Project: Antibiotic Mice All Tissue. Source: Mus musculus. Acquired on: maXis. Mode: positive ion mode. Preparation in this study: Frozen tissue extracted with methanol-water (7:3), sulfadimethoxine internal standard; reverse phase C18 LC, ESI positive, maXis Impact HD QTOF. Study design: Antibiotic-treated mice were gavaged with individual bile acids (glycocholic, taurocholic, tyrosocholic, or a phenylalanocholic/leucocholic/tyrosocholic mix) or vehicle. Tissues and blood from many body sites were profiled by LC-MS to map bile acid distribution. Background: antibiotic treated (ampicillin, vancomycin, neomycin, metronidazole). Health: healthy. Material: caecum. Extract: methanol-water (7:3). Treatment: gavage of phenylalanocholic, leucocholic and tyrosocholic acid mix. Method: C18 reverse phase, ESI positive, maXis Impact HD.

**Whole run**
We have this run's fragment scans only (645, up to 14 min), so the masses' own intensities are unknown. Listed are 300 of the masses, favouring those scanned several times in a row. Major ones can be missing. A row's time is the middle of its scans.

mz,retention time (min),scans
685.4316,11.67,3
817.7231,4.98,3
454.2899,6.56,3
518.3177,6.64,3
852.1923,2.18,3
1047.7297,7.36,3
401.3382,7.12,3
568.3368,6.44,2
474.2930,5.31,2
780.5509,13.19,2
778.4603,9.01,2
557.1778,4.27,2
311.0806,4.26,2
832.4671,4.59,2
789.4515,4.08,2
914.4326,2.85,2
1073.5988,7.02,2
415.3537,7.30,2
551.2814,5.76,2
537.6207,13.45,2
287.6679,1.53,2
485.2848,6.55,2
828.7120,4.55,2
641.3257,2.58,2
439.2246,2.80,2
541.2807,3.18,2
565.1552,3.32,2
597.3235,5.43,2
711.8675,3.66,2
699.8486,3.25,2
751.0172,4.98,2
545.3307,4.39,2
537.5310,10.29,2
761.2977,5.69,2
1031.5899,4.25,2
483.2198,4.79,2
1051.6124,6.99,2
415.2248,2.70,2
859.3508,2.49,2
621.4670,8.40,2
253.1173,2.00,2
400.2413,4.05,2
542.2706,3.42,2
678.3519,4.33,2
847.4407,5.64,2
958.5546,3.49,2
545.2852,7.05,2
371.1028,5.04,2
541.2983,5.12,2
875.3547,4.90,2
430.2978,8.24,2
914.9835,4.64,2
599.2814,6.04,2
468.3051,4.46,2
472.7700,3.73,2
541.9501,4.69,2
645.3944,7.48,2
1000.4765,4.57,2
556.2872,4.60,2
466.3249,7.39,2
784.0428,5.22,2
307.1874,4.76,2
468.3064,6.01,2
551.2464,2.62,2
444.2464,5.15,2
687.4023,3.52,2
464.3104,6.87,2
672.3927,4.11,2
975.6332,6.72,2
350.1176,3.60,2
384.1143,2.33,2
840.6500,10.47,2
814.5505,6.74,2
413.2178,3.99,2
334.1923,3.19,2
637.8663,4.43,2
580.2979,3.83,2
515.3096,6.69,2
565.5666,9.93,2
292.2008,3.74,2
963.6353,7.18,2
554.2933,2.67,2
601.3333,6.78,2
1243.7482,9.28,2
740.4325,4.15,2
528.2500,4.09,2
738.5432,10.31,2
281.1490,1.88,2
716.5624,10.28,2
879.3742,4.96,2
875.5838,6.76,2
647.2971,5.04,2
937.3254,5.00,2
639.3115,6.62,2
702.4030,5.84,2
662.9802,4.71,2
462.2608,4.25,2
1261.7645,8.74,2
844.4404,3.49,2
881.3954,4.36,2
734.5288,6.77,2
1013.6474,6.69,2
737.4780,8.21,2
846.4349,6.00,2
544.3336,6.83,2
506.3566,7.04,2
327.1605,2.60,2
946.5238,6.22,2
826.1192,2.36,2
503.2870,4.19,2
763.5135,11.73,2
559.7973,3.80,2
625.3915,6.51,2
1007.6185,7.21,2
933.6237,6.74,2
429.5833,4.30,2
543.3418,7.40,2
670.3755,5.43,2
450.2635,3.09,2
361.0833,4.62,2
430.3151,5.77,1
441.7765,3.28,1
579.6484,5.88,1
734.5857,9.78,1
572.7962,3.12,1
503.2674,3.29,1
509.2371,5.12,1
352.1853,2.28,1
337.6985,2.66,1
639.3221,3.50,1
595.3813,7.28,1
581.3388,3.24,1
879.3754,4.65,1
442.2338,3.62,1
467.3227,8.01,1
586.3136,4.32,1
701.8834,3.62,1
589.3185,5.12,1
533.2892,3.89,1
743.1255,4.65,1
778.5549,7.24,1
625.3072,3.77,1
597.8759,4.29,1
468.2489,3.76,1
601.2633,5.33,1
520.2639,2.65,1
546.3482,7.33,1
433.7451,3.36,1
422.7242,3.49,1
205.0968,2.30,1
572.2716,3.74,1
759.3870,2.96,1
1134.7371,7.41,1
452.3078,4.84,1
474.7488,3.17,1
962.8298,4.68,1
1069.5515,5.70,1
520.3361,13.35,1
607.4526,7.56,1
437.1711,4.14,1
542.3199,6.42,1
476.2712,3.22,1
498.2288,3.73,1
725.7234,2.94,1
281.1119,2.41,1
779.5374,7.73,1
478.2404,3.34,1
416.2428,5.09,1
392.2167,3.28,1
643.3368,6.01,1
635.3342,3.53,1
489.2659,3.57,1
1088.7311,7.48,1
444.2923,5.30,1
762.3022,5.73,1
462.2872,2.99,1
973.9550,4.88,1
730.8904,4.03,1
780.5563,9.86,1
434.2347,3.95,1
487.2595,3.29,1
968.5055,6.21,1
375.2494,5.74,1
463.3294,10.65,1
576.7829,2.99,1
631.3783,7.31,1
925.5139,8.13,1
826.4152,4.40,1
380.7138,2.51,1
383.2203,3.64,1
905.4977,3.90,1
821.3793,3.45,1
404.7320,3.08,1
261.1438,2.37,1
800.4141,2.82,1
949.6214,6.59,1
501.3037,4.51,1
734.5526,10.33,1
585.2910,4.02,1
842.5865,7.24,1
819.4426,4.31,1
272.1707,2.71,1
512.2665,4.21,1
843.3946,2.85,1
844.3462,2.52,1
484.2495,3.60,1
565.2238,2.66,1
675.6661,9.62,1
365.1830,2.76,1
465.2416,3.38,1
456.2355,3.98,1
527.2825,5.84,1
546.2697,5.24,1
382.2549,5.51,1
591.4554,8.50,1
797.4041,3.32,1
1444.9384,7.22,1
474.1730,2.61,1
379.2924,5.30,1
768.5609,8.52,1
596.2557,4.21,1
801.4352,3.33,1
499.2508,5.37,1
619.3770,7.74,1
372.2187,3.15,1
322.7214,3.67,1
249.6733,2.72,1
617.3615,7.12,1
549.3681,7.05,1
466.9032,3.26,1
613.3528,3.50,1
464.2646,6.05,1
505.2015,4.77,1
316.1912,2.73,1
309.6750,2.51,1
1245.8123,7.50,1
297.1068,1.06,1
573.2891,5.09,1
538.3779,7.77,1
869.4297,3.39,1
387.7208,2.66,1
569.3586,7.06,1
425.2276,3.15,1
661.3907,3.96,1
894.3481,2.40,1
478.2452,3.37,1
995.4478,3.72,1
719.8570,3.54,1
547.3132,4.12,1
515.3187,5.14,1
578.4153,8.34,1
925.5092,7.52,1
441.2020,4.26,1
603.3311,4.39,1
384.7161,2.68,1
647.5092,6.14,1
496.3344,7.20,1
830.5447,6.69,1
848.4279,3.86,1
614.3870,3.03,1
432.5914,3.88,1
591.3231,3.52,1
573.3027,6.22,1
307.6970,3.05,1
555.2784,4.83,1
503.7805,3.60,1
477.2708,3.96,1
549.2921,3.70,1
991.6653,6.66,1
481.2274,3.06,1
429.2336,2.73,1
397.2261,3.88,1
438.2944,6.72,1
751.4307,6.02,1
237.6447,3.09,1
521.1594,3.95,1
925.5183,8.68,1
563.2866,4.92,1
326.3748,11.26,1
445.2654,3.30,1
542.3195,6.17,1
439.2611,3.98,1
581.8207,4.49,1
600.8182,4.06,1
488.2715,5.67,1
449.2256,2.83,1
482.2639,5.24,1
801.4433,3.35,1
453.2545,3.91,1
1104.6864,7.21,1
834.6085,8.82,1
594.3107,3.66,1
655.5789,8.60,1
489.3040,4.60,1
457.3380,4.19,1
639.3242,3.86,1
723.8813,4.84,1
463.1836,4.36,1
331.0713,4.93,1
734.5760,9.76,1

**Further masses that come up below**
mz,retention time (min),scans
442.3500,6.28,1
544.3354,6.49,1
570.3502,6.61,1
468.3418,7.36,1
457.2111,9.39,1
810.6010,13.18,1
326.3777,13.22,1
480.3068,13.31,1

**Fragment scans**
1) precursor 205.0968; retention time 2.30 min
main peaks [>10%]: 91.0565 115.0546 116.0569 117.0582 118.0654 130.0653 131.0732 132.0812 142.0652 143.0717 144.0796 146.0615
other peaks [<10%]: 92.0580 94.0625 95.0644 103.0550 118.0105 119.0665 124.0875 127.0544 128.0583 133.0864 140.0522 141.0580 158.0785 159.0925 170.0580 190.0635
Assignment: [M+H]+ of Tryptophan (C11H12N2O2); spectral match. NC(Cc1c[nH]c2ccccc12)C(=O)O.
Annotated peaks:
170.0580 C11H8NO+ (H2O + NH3 lost)
144.0796 C10H10N+ (CH3NO2 lost)
143.0717 C10H9N+•
142.0652 C10H8N+ (CH5NO2 lost)
132.0812 C9H10N+ from *Cc1c[nH]c2ccccc12
131.0732 C9H9N+•
130.0653 C9H8N+ indolylmethyl (quinolinium)
127.0544 C10H7+ (CH6N2O2 lost)
118.0654 C8H8N+ from *c1c[nH]c2ccccc12
115.0546 C9H7+ (C2H6N2O2 lost)

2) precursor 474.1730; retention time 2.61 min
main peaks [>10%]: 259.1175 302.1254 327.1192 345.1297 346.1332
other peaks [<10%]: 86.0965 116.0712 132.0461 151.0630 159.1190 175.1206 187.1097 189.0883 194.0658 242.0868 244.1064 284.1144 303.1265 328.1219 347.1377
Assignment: Likely Folinic acid, Nc1nc(=O)c2c([nH]1)NCC(CNc1ccc(C(=O)NC(CCC(=O)O)C(=O)O)cc1)N2C=O (C20H23N7O7, [M+H]+). Class: Carboxylic acids and derivatives.
Candidates for C20H23N7O7 [M+H]+, with the chance of each:
Folinic acid, Nc1nc(=O)c2c([nH]1)NCC(CNc1ccc(C(=O)NC(CCC(=O)O)C(=O)O)cc1)N2C=O, p=74%
CN1C(=O)c2nc(N)nc(=O)n2CC1CNc1ccc(C(=O)NC(CCC(=O)O)C(=O)O)cc1, p=5%
10-Formyltetrahydrofolate, Nc1nc2c(c(=O)[nH]1)NC(CN(C=O)c1ccc(C(=O)NC(CCC(=O)O)C(=O)O)cc1)CN2, p=3%
other, p=18%
Annotated peaks:
345.1297 C15H17N6O4+
244.1064 C13H14N3O2+

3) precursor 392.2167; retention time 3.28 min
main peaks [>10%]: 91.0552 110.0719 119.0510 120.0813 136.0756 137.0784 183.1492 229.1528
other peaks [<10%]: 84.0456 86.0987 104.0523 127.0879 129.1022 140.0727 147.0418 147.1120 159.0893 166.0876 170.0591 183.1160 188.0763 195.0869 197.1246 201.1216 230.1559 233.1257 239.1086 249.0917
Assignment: [M+H]+ of C20H29N3O5; a weak lead is Tyr-Pro-Ile, CCC(C)C(NC(=O)C1CCCN1C(=O)C(N)Cc1ccc(O)cc1)C(=O)O or something close to it.
Candidates for C20H29N3O5 [M+H]+, with the chance of each:
Tyr-Pro-Ile, CCC(C)C(NC(=O)C1CCCN1C(=O)C(N)Cc1ccc(O)cc1)C(=O)O, p=10%
other, p=90%
Annotated peaks:
233.1257 C13H17N2O2+
229.1528 C11H21N2O3+
201.1216 C9H17N2O3+
183.1492 C10H19N2O+
183.1160 C14H15+
170.0591 C11H8NO+
147.1120 C6H15N2O2+
136.0756 C8H10NO+
129.1022 C6H13N2O+

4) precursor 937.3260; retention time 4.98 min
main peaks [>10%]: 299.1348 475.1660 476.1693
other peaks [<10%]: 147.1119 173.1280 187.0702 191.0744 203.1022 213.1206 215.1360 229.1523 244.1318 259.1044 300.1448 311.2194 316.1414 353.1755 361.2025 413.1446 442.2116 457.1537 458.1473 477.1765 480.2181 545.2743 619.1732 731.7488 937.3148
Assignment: [M+H]+ of C45H52N4O18; a weak lead is Bilirubin diglucuronide, C=CC1=C(C)C(=Cc2[nH]c(Cc3[nH]c(C=C4NC(=O)C(C)=C4C=C)c(C)c3CCC(=O)OC3OC(C(=O)O)C(O)C(O)C3O)c(CCC(=O)OC3OC(C(=O)O)C(O)C(O)C3O)c2C)NC1=O or something close to it.
Candidates for C45H52N4O18 [M+H]+, with the chance of each:
Bilirubin diglucuronide, C=CC1=C(C)C(=Cc2[nH]c(Cc3[nH]c(C=C4NC(=O)C(C)=C4C=C)c(C)c3CCC(=O)OC3OC(C(=O)O)C(O)C(O)C3O)c(CCC(=O)OC3OC(C(=O)O)C(O)C(O)C3O)c2C)NC1=O, p=30%
C=CC1=C(C)C(OC(=O)C2OC(O)C(O)C(O)C2O)=NC1=Cc1[nH]c(Cc2[nH]c(C=C3N=C(OC(=O)C4OC(O)C(O)C(O)C4O)C(C=C)=C3C)c(C)c2CCC(=O)O)c(CCC(=O)O)c1C, p=4%
other, p=66%
Annotated peaks:
173.1280 C8H17N2O2+

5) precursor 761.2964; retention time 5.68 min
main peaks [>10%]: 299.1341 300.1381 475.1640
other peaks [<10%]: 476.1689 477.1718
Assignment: [M+H]+ of C39H44N4O12; a weak lead is Bilirubin glucuronide, C=CC1=C(C)C(=Cc2[nH]c(Cc3[nH]c(C=C4NC(=O)C(C)=C4C=C)c(C)c3CCC(=O)O)c(CCC(=O)OC3OC(C(=O)O)C(O)C(O)C3O)c2C)NC1=O or something close to it.
Candidates for C39H44N4O12 [M+H]+, with the chance of each:
Bilirubin glucuronide, C=CC1=C(C)C(=Cc2[nH]c(Cc3[nH]c(C=C4NC(=O)C(C)=C4C=C)c(C)c3CCC(=O)O)c(CCC(=O)OC3OC(C(=O)O)C(O)C(O)C3O)c2C)NC1=O, p=23%
mono(glucosyluronic acid)bilirubin, C=CC1=C(C)C(=Cc2[nH]c(Cc3[nH]c(C=C4NC(=O)C(C)=C4C=C)c(C)c3CCC(=O)OC3OC(C(=O)O)C(O)C(O)C3O)c(CCC(=O)O)c2C)NC1=O, p=21%
C=CC1=C(C)C(=Cc2[nH]c(Cc3[nH]c(C=C4NC(=O)C(C)=C4C=C)c(C)c3CCC(=O)O)c(CCC(=O)OC3C(O)C(O)OC(C(=O)O)C3O)c2C)NC1=O, p=3%
C=CC1=C(C)C(=Cc2[nH]c(Cc3[nH]c(C=C4NC(=O)C(C)=C4C=C)c(C)c3CCC(=O)O)c(CCC(=O)OC3C(O)OC(C(=O)O)C(O)C3O)c2C)NC1=O, p=3%
other, p=50%

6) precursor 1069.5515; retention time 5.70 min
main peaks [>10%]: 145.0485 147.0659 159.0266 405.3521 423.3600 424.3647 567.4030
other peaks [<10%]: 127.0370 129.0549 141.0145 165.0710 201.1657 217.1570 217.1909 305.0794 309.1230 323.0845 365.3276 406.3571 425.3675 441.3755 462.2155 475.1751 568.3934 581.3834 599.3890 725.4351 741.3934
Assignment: [M+H]+ of C54H84O21; a weak lead is Soyasaponin bg, CC1=C(O)C(=O)CC(OC2CC(C)(C)CC3C4=CCC5C6(C)CCC(OC7OC(C(=O)O)C(O)C(O)C7OC7OC(CO)C(O)C(O)C7OC7OC(C)C(O)C(O)C7O)C(C)(CO)C6CCC5(C)C4(C)CCC23C)O1 or something close to it.
Annotated peaks:
423.3600 C30H47O+
305.0794 C19H13O4+
217.1570 C15H21O+
159.0266 C6H7O5+
145.0485 C6H9O4+
129.0549 C6H9O3+
127.0370 C6H7O3+

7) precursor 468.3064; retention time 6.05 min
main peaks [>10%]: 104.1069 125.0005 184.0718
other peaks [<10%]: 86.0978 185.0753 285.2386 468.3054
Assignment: Lipid: LPC 14:0 (C22H46NO7P, [M+H]+).
Annotated peaks:
468.3054 C22H47NO7P+ precursor
184.0718 C5H15NO4P+
104.1069 C5H14NO+

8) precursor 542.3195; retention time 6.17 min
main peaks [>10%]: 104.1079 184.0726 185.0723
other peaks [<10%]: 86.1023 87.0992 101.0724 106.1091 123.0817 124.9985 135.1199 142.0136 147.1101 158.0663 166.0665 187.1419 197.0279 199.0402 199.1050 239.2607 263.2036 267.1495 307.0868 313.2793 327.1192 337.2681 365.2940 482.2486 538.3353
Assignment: A weak lead: LPC 20:5, C28H48NO7P, [M+H]+. This scan alone may not settle the call.
Annotated peaks:
184.0726 C5H15NO4P+
142.0136 C5H4NO4+
124.9985 C2H6O4P+

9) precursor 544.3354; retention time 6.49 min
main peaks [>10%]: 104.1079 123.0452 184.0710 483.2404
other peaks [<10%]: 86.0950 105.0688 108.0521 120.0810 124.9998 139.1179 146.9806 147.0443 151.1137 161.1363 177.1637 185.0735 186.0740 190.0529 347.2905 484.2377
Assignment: A weak lead: LPC 20:4, C28H50NO7P, [M+H]+.
Annotated peaks:
184.0710 C5H15NO4P+
147.0443 C9H7O2+
124.9998 C2H6O4P+

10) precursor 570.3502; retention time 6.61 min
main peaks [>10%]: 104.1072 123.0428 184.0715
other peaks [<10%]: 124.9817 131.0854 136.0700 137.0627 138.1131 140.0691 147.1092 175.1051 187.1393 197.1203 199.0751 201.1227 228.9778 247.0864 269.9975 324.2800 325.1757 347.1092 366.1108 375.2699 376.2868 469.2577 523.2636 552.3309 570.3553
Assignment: A weak lead: LPC 22:5, C30H52NO7P, [M+H]+.
Annotated peaks:
570.3553 C30H53NO7P+ precursor
325.1757 C14H30O6P+
199.0751 C13H11O2+
184.0715 C5H15NO4P+
131.0854 C10H11+
123.0428 C7H7O2+
104.1072 C5H14NO+

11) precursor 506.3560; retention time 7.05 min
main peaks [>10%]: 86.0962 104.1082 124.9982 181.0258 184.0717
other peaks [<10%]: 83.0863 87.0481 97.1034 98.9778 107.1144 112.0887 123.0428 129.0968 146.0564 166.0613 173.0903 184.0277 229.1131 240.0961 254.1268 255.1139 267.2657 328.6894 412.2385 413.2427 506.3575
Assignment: [M+H]+ of LPC O-18:2, C26H52NO6P.
Annotated peaks:
506.3575 C26H53NO6P+ precursor
184.0717 C5H15NO4P+
181.0258 C5H10O5P+
124.9982 C2H6O4P+
86.0962 C5H12N+

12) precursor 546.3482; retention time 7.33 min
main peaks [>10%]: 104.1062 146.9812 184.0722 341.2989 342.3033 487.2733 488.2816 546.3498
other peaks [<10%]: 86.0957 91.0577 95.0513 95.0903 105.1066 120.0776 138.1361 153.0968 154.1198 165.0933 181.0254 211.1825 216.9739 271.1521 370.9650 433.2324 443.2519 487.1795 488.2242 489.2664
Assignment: [M+Na]+ of LPC 18:0, C26H54NO7P.
Annotated peaks:
546.3498 C26H54NNaO7P+ precursor
487.2733 C23H45NaO7P+ (C3H9N lost)
146.9812 C2H5NaO4P+
104.1062 C5H14NO+
86.0957 C5H12N+

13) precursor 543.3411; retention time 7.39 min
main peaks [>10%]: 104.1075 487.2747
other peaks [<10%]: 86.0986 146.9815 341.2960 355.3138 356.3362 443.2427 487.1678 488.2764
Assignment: A weak lead: LPS 18:0, C24H48NO9P, [M+NH4]+. This ion alone may not settle the call.
Annotated peaks:
487.2747 C20H44N2O9P+ (C4H8 lost)
104.1075 C5H14NO+

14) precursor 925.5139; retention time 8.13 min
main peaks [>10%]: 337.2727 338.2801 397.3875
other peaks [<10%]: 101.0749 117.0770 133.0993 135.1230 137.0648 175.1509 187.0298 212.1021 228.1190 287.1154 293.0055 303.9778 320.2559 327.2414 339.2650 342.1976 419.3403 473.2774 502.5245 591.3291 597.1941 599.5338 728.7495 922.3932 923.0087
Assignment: [M+H]+ of C45H82O15P2; a weak lead is CCCCCC=CCC=CCCCCCCCC(=O)OCC(O)COP(=O)(O)OCC(O)COP(=O)(O)OCC(O)COC(=O)CCCCCCCC=CCC=CCCCCC or something close to it.
Candidates for C45H82O15P2 [M+H]+, with the chance of each:
CCCCCC=CCC=CCCCCCCCC(=O)OCC(O)COP(=O)(O)OCC(O)COP(=O)(O)OCC(O)COC(=O)CCCCCCCC=CCC=CCCCCC, p=24%
other, p=76%
Annotated peaks:
599.5338 C40H71O3+
337.2727 C21H37O3+
287.1154 C10H25O5P2+

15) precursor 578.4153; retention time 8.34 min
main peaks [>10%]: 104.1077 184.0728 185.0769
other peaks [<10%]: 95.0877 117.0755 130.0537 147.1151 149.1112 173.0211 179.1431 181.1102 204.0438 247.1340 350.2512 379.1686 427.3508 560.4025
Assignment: Level 3: LPC 22:1 | C30H60NO7P | [M+H]+.
Annotated peaks:
560.4025 C30H59NO6P+ (H2O lost)
184.0728 C5H15NO4P+
179.1431 C12H19O+

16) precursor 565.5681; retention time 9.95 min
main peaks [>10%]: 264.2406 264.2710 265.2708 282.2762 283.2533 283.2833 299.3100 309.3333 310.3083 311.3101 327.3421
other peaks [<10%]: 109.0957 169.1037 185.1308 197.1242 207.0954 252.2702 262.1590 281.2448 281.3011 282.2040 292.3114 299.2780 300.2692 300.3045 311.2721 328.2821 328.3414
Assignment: [M+H]+ of C36H72N2O2; a weak lead is N-[2-(hexadecanoylamino)ethyl]octadecanamide, CCCCCCCCCCCCCCCCCC(=O)NCCNC(=O)CCCCCCCCCCCCCCC or something close to it. This scan alone may not settle the call.
Annotated peaks:
310.3083 C20H40NO+
282.2762 C18H36NO+
281.2448 C18H33O2+
185.1308 C14H17+

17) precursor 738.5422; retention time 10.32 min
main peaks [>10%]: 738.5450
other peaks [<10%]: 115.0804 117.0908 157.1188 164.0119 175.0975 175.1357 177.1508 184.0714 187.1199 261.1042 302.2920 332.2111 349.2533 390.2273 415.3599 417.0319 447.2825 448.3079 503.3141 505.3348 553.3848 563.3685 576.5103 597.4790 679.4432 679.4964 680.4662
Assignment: [M+H]+ of PC O-34:5, C42H76NO7P (rule-based lipid annotation).
Annotated peaks:
738.5450 C42H77NO7P+ precursor
563.3685 C32H54NO5P+•
553.3848 C31H56NO5P+•
503.3141 C26H48O7P+
448.3079 C27H45O3P+•
447.2825 C23H44O6P+
184.0714 C5H15NO4P+
177.1508 C12H19N+•
175.1357 C12H17N+•
175.0975 C11H13NO+•
117.0908 C6H13O2+

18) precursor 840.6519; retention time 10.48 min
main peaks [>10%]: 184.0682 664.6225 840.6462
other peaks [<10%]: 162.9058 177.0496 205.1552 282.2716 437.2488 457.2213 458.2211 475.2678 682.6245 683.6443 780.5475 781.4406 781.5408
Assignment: [M+Na]+ of HexCer 40:0;O4, C46H91NO10. This ion alone may not settle the call.
Annotated peaks:
840.6462 C46H91NNaO10+ precursor
205.1552 C12H22NaO+

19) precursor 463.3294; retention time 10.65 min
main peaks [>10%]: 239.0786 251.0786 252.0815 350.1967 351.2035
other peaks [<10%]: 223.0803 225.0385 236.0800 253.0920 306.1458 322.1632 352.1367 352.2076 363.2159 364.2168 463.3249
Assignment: [M+H]+ of C30H42N2O2; a weak lead is 1,4-bis(octylamino)anthracene-9,10-dione, CCCCCCCCNc1ccc(NCCCCCCCC)c2c1C(=O)c1ccccc1C2=O or something close to it.
Annotated peaks:
463.3249 C30H43N2O2+ precursor
351.2035 C22H27N2O2+
350.1967 C22H26N2O2+•
306.1458 C20H20NO2+
251.0786 C15H11N2O2+
239.0786 C14H11N2O2+

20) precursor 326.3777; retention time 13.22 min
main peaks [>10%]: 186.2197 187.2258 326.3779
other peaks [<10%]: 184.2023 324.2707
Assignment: Didecyl-dimethylammonium, CCCCCCCCCC[N+](C)(C)CCCCCCCCCC or a close isomer (C22H48N, [M]+). Class: Organonitrogen compounds.
Annotated peaks:
326.3779 C22H48N+ precursor
186.2197 C12H28N+

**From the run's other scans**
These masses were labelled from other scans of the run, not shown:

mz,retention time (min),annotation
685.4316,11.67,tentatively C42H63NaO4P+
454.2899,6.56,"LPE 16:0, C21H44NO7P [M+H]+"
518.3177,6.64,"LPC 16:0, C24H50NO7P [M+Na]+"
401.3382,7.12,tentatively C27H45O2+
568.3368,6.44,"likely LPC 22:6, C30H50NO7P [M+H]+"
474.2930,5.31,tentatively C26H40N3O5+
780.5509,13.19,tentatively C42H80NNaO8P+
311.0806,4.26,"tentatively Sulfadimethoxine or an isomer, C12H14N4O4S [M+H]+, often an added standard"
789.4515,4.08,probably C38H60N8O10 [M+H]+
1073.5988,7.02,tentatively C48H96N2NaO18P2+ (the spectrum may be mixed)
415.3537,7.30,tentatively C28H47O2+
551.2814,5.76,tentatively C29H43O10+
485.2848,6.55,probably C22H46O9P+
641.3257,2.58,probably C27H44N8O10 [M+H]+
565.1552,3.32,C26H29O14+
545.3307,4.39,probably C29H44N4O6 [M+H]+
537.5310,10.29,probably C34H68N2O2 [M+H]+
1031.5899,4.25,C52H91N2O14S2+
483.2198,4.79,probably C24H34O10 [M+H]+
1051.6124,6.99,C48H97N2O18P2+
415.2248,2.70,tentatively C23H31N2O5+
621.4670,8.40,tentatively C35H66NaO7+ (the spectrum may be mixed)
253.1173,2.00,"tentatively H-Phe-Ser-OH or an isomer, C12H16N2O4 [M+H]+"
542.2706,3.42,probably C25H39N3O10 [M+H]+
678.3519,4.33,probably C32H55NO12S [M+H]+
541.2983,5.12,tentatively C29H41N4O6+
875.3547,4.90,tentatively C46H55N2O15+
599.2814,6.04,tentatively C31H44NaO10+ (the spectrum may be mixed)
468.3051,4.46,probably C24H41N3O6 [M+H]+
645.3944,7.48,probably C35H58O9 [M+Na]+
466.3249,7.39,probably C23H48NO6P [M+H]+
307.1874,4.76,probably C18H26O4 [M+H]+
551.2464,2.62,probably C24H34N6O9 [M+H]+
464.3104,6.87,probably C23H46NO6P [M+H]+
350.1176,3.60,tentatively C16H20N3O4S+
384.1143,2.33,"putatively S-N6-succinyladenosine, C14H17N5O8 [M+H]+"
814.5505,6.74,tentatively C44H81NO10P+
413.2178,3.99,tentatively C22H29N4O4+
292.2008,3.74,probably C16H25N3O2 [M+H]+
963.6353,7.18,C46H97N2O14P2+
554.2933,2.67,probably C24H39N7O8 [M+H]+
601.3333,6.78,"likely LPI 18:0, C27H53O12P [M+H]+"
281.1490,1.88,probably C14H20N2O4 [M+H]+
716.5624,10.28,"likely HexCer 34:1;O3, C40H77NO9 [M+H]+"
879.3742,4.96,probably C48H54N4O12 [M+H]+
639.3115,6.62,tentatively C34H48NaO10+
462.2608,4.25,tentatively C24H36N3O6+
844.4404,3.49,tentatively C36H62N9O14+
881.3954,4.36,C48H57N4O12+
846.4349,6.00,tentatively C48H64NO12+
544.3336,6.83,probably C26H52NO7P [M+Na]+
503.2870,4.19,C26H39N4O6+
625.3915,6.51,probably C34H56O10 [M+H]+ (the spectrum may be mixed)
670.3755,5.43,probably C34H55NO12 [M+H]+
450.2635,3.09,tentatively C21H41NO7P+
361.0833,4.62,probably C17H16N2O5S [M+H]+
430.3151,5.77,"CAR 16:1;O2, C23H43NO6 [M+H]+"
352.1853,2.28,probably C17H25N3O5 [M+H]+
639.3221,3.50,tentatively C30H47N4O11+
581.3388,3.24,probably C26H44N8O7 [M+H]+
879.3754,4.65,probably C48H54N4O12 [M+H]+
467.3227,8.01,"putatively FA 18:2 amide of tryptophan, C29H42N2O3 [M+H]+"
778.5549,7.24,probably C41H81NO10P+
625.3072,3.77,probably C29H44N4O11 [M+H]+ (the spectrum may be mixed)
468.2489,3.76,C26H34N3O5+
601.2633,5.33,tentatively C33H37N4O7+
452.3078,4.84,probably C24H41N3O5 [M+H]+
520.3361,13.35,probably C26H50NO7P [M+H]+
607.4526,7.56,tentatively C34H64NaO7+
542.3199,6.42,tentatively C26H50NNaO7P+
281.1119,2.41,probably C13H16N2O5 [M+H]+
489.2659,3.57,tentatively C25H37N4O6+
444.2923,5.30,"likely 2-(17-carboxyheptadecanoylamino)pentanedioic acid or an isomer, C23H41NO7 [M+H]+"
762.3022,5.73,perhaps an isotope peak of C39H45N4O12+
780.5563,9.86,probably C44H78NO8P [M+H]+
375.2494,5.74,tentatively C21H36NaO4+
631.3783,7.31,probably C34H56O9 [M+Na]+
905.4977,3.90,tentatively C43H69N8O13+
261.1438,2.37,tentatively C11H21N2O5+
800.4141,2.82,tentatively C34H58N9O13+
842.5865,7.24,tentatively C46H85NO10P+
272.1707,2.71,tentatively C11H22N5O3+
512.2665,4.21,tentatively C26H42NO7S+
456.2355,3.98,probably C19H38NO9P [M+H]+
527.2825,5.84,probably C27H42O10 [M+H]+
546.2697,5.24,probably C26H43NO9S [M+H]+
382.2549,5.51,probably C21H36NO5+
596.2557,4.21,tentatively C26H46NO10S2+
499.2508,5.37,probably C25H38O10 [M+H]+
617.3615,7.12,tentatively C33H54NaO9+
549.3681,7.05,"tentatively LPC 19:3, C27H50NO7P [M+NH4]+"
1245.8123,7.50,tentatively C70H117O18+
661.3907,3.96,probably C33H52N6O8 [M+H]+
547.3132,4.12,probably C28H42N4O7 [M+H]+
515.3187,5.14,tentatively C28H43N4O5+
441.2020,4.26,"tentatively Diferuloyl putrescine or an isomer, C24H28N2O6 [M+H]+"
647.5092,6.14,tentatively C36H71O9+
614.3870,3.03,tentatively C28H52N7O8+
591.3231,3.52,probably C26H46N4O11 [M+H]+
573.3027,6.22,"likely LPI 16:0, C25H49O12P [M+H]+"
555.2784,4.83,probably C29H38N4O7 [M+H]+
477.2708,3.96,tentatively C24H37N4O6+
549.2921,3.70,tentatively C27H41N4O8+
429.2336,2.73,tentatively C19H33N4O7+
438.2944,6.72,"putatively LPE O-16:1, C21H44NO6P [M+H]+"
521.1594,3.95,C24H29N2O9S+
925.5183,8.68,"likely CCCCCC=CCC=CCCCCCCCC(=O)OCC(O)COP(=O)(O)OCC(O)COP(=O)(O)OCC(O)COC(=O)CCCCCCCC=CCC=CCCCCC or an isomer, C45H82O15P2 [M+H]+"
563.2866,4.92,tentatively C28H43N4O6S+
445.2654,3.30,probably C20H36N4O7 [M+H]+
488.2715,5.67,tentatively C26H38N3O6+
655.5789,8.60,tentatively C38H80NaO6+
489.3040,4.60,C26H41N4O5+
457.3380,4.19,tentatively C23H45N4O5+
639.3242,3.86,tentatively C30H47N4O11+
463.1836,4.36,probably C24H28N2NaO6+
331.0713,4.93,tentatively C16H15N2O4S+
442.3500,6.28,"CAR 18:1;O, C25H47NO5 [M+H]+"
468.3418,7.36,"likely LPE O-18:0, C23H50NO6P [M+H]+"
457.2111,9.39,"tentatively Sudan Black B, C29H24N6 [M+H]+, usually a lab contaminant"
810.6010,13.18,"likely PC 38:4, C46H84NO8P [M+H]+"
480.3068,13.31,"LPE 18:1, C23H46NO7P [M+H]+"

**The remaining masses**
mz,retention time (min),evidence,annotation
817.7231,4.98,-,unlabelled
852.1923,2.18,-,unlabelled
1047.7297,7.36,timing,probably [2M+H]+ of the molecule that gives 546.3482 (LPC 18:0)
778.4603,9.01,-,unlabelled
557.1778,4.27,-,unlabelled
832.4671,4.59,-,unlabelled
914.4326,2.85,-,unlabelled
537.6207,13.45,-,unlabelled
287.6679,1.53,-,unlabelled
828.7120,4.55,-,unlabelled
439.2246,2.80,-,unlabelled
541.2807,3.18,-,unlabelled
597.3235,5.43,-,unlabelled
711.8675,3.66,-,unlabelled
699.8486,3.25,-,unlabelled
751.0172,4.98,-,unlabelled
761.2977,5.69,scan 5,"tentatively Bilirubin glucuronide or an isomer, C39H44N4O12 [M+H]+"
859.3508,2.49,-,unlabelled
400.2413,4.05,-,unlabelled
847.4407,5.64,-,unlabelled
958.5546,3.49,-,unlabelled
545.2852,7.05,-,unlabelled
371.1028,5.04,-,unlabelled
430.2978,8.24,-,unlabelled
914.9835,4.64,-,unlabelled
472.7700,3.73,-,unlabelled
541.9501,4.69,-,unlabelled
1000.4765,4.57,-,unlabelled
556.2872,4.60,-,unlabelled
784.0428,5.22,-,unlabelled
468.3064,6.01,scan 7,"LPC 14:0, C22H46NO7P [M+H]+"
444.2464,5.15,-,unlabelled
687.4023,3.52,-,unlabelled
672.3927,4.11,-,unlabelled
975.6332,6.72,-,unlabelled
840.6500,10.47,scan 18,"likely HexCer 40:0;O4, C46H91NO10 [M+Na]+"
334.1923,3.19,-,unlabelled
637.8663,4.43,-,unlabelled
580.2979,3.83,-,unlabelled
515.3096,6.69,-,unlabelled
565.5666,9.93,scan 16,"tentatively N-[2-(hexadecanoylamino)ethyl]octadecanamide or an isomer, C36H72N2O2 [M+H]+, usually a lab contaminant"
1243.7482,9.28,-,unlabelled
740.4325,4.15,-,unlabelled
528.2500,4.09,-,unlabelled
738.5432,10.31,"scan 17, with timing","PC O-34:5, C42H76NO7P [M+H]+, though it may just be [M+Na]+ of the molecule that gives 716.5624 (likely HexCer 34:1;O3)"
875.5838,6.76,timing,probably [2M+H]+ of the molecule that gives 438.2944 (putatively LPE O-16:1)
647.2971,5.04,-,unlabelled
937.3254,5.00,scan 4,"tentatively Bilirubin diglucuronide or an isomer, C45H52N4O18 [M+H]+"
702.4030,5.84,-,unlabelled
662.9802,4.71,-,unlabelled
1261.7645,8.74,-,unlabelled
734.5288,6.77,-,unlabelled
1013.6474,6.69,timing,probably [2M+Na]+ of the molecule that gives 518.3177 (LPC 16:0)
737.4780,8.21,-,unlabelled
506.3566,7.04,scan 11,"LPC O-18:2, C26H52NO6P [M+H]+"
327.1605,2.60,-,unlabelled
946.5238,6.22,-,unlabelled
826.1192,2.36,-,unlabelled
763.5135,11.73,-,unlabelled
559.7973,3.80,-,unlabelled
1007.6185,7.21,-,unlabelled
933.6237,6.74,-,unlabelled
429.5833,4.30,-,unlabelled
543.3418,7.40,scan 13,"tentatively LPS 18:0, C24H48NO9P [M+NH4]+"
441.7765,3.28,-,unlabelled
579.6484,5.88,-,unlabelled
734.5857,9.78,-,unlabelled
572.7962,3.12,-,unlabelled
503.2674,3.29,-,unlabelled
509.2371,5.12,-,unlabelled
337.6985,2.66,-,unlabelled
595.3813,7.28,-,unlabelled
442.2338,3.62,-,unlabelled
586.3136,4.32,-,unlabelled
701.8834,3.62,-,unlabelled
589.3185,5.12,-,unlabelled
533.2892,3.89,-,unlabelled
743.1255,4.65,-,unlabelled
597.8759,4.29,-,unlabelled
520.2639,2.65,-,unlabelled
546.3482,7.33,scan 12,"LPC 18:0, C26H54NO7P [M+Na]+"
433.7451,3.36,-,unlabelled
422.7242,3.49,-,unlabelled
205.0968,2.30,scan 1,"putatively Tryptophan, C11H12N2O2 [M+H]+"
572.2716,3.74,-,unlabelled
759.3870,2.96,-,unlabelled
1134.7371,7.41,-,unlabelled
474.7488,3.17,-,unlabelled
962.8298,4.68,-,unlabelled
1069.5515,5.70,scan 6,"tentatively Soyasaponin bg or an isomer, C54H84O21 [M+H]+"
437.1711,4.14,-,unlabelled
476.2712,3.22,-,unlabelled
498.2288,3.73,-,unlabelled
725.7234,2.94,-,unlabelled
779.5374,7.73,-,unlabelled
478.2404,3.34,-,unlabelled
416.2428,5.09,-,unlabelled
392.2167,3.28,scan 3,"tentatively Tyr-Pro-Ile or an isomer, C20H29N3O5 [M+H]+"
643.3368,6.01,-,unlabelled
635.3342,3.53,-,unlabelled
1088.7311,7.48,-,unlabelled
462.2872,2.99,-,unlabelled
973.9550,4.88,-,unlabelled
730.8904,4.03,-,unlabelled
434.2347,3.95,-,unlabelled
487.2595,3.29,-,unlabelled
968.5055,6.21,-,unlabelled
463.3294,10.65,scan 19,"tentatively 1,4-bis(octylamino)anthracene-9,10-dione or an isomer, C30H42N2O2 [M+H]+, usually a lab contaminant"
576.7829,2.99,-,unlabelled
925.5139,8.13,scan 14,"tentatively CCCCCC=CCC=CCCCCCCCC(=O)OCC(O)COP(=O)(O)OCC(O)COP(=O)(O)OCC(O)COC(=O)CCCCCCCC=CCC=CCCCCC or an isomer, C45H82O15P2 [M+H]+"
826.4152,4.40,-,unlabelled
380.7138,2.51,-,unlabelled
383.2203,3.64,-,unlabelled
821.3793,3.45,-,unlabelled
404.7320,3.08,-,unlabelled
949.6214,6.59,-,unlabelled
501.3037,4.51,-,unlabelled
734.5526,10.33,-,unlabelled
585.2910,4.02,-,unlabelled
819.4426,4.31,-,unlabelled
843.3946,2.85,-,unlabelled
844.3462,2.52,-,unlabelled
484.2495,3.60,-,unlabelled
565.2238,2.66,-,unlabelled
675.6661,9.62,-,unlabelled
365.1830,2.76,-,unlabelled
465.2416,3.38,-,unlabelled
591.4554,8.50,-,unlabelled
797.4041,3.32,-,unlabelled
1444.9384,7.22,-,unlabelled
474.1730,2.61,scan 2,"likely Folinic acid, C20H23N7O7 [M+H]+"
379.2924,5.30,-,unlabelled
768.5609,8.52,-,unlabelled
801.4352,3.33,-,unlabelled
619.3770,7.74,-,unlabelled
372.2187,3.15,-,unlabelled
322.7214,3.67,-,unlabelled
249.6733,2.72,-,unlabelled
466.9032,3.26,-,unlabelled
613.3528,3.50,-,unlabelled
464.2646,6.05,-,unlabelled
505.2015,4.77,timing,probably [M+Na]+ of the molecule that gives 483.2198 (C24H34O10)
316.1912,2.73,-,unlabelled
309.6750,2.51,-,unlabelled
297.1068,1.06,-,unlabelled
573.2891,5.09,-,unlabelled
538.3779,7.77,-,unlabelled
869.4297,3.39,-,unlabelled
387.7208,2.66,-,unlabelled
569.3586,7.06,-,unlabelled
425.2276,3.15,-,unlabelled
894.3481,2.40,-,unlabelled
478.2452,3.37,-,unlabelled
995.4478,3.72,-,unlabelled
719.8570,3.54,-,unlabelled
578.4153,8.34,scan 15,"LPC 22:1, C30H60NO7P [M+H]+"
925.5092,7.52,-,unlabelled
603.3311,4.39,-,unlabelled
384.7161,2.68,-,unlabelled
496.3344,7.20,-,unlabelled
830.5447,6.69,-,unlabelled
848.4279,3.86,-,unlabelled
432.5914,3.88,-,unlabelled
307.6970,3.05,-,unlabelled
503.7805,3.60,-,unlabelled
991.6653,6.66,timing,probably [2M+H]+ of the molecule that gives 518.3177 (LPC 16:0)
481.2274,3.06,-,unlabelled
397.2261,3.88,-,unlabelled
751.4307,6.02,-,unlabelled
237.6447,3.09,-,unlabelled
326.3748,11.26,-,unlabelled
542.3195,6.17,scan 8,"tentatively LPC 20:5, C28H48NO7P [M+H]+"
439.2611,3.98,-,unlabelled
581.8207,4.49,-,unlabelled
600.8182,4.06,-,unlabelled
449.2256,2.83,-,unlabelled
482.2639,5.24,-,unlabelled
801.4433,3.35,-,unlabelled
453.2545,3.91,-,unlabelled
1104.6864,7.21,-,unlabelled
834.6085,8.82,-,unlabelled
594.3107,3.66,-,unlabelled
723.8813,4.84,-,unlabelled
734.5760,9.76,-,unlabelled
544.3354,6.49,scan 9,"tentatively LPC 20:4, C28H50NO7P [M+H]+"
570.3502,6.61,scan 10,"tentatively LPC 22:5, C30H52NO7P [M+H]+"
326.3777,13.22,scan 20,"Didecyl-dimethylammonium or an isomer, C22H48N [M]+, usually a lab contaminant"

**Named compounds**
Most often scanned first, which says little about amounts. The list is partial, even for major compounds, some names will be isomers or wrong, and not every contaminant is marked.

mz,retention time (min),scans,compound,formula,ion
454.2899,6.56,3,LPE 16:0,C21H44NO7P,[M+H]+
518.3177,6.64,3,LPC 16:0,C24H50NO7P,[M+Na]+
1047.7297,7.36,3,LPC 18:0,C26H54NO7P,probably [2M+H]+
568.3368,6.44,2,likely LPC 22:6,C30H50NO7P,[M+H]+
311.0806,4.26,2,"tentatively Sulfadimethoxine or an isomer, often an added standard",C12H14N4O4S,[M+H]+
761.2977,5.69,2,tentatively Bilirubin glucuronide or an isomer,C39H44N4O12,[M+H]+
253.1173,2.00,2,tentatively H-Phe-Ser-OH or an isomer,C12H16N2O4,[M+H]+
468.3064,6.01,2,LPC 14:0,C22H46NO7P,[M+H]+
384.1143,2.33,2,putatively S-N6-succinyladenosine,C14H17N5O8,[M+H]+
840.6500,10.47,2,likely HexCer 40:0;O4,C46H91NO10,[M+Na]+
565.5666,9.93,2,"tentatively N-[2-(hexadecanoylamino)ethyl]octadecanamide or an isomer, usually a lab contaminant",C36H72N2O2,[M+H]+
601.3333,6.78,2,likely LPI 18:0,C27H53O12P,[M+H]+
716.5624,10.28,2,likely HexCer 34:1;O3,C40H77NO9,[M+H]+
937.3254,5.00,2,tentatively Bilirubin diglucuronide or an isomer,C45H52N4O18,[M+H]+
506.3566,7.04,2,LPC O-18:2,C26H52NO6P,[M+H]+
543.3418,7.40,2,tentatively LPS 18:0,C24H48NO9P,[M+NH4]+
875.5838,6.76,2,putatively LPE O-16:1,C21H44NO6P,probably [2M+H]+
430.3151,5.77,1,CAR 16:1;O2,C23H43NO6,[M+H]+
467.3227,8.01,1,putatively FA 18:2 amide of tryptophan,C29H42N2O3,[M+H]+
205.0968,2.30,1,putatively Tryptophan,C11H12N2O2,[M+H]+
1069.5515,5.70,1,tentatively Soyasaponin bg or an isomer,C54H84O21,[M+H]+
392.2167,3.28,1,tentatively Tyr-Pro-Ile or an isomer,C20H29N3O5,[M+H]+
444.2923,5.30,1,likely 2-(17-carboxyheptadecanoylamino)pentanedioic acid or an isomer,C23H41NO7,[M+H]+
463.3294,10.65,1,"tentatively 1,4-bis(octylamino)anthracene-9,10-dione or an isomer, usually a lab contaminant",C30H42N2O2,[M+H]+
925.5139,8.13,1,tentatively CCCCCC=CCC=CCCCCCCCC(=O)OCC(O)COP(=O)(O)OCC(O)COP(=O)(O)OCC(O)COC(=O)CCCCCCCC=CCC=CCCCCC or an isomer,C45H82O15P2,[M+H]+
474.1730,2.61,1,likely Folinic acid,C20H23N7O7,[M+H]+
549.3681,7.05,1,tentatively LPC 19:3,C27H50NO7P,[M+NH4]+
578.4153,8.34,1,LPC 22:1,C30H60NO7P,[M+H]+
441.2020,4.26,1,tentatively Diferuloyl putrescine or an isomer,C24H28N2O6,[M+H]+
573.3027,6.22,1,likely LPI 16:0,C25H49O12P,[M+H]+
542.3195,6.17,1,tentatively LPC 20:5,C28H48NO7P,[M+H]+
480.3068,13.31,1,LPE 18:1,C23H46NO7P,[M+H]+
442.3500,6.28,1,CAR 18:1;O,C25H47NO5,[M+H]+
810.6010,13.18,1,likely PC 38:4,C46H84NO8P,[M+H]+
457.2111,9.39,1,"tentatively Sudan Black B, usually a lab contaminant",C29H24N6,[M+H]+
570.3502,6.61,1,tentatively LPC 22:5,C30H52NO7P,[M+H]+
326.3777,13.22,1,"Didecyl-dimethylammonium or an isomer, usually a lab contaminant",C22H48N,[M]+
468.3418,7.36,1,likely LPE O-18:0,C23H50NO6P,[M+H]+
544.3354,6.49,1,tentatively LPC 20:4,C28H50NO7P,[M+H]+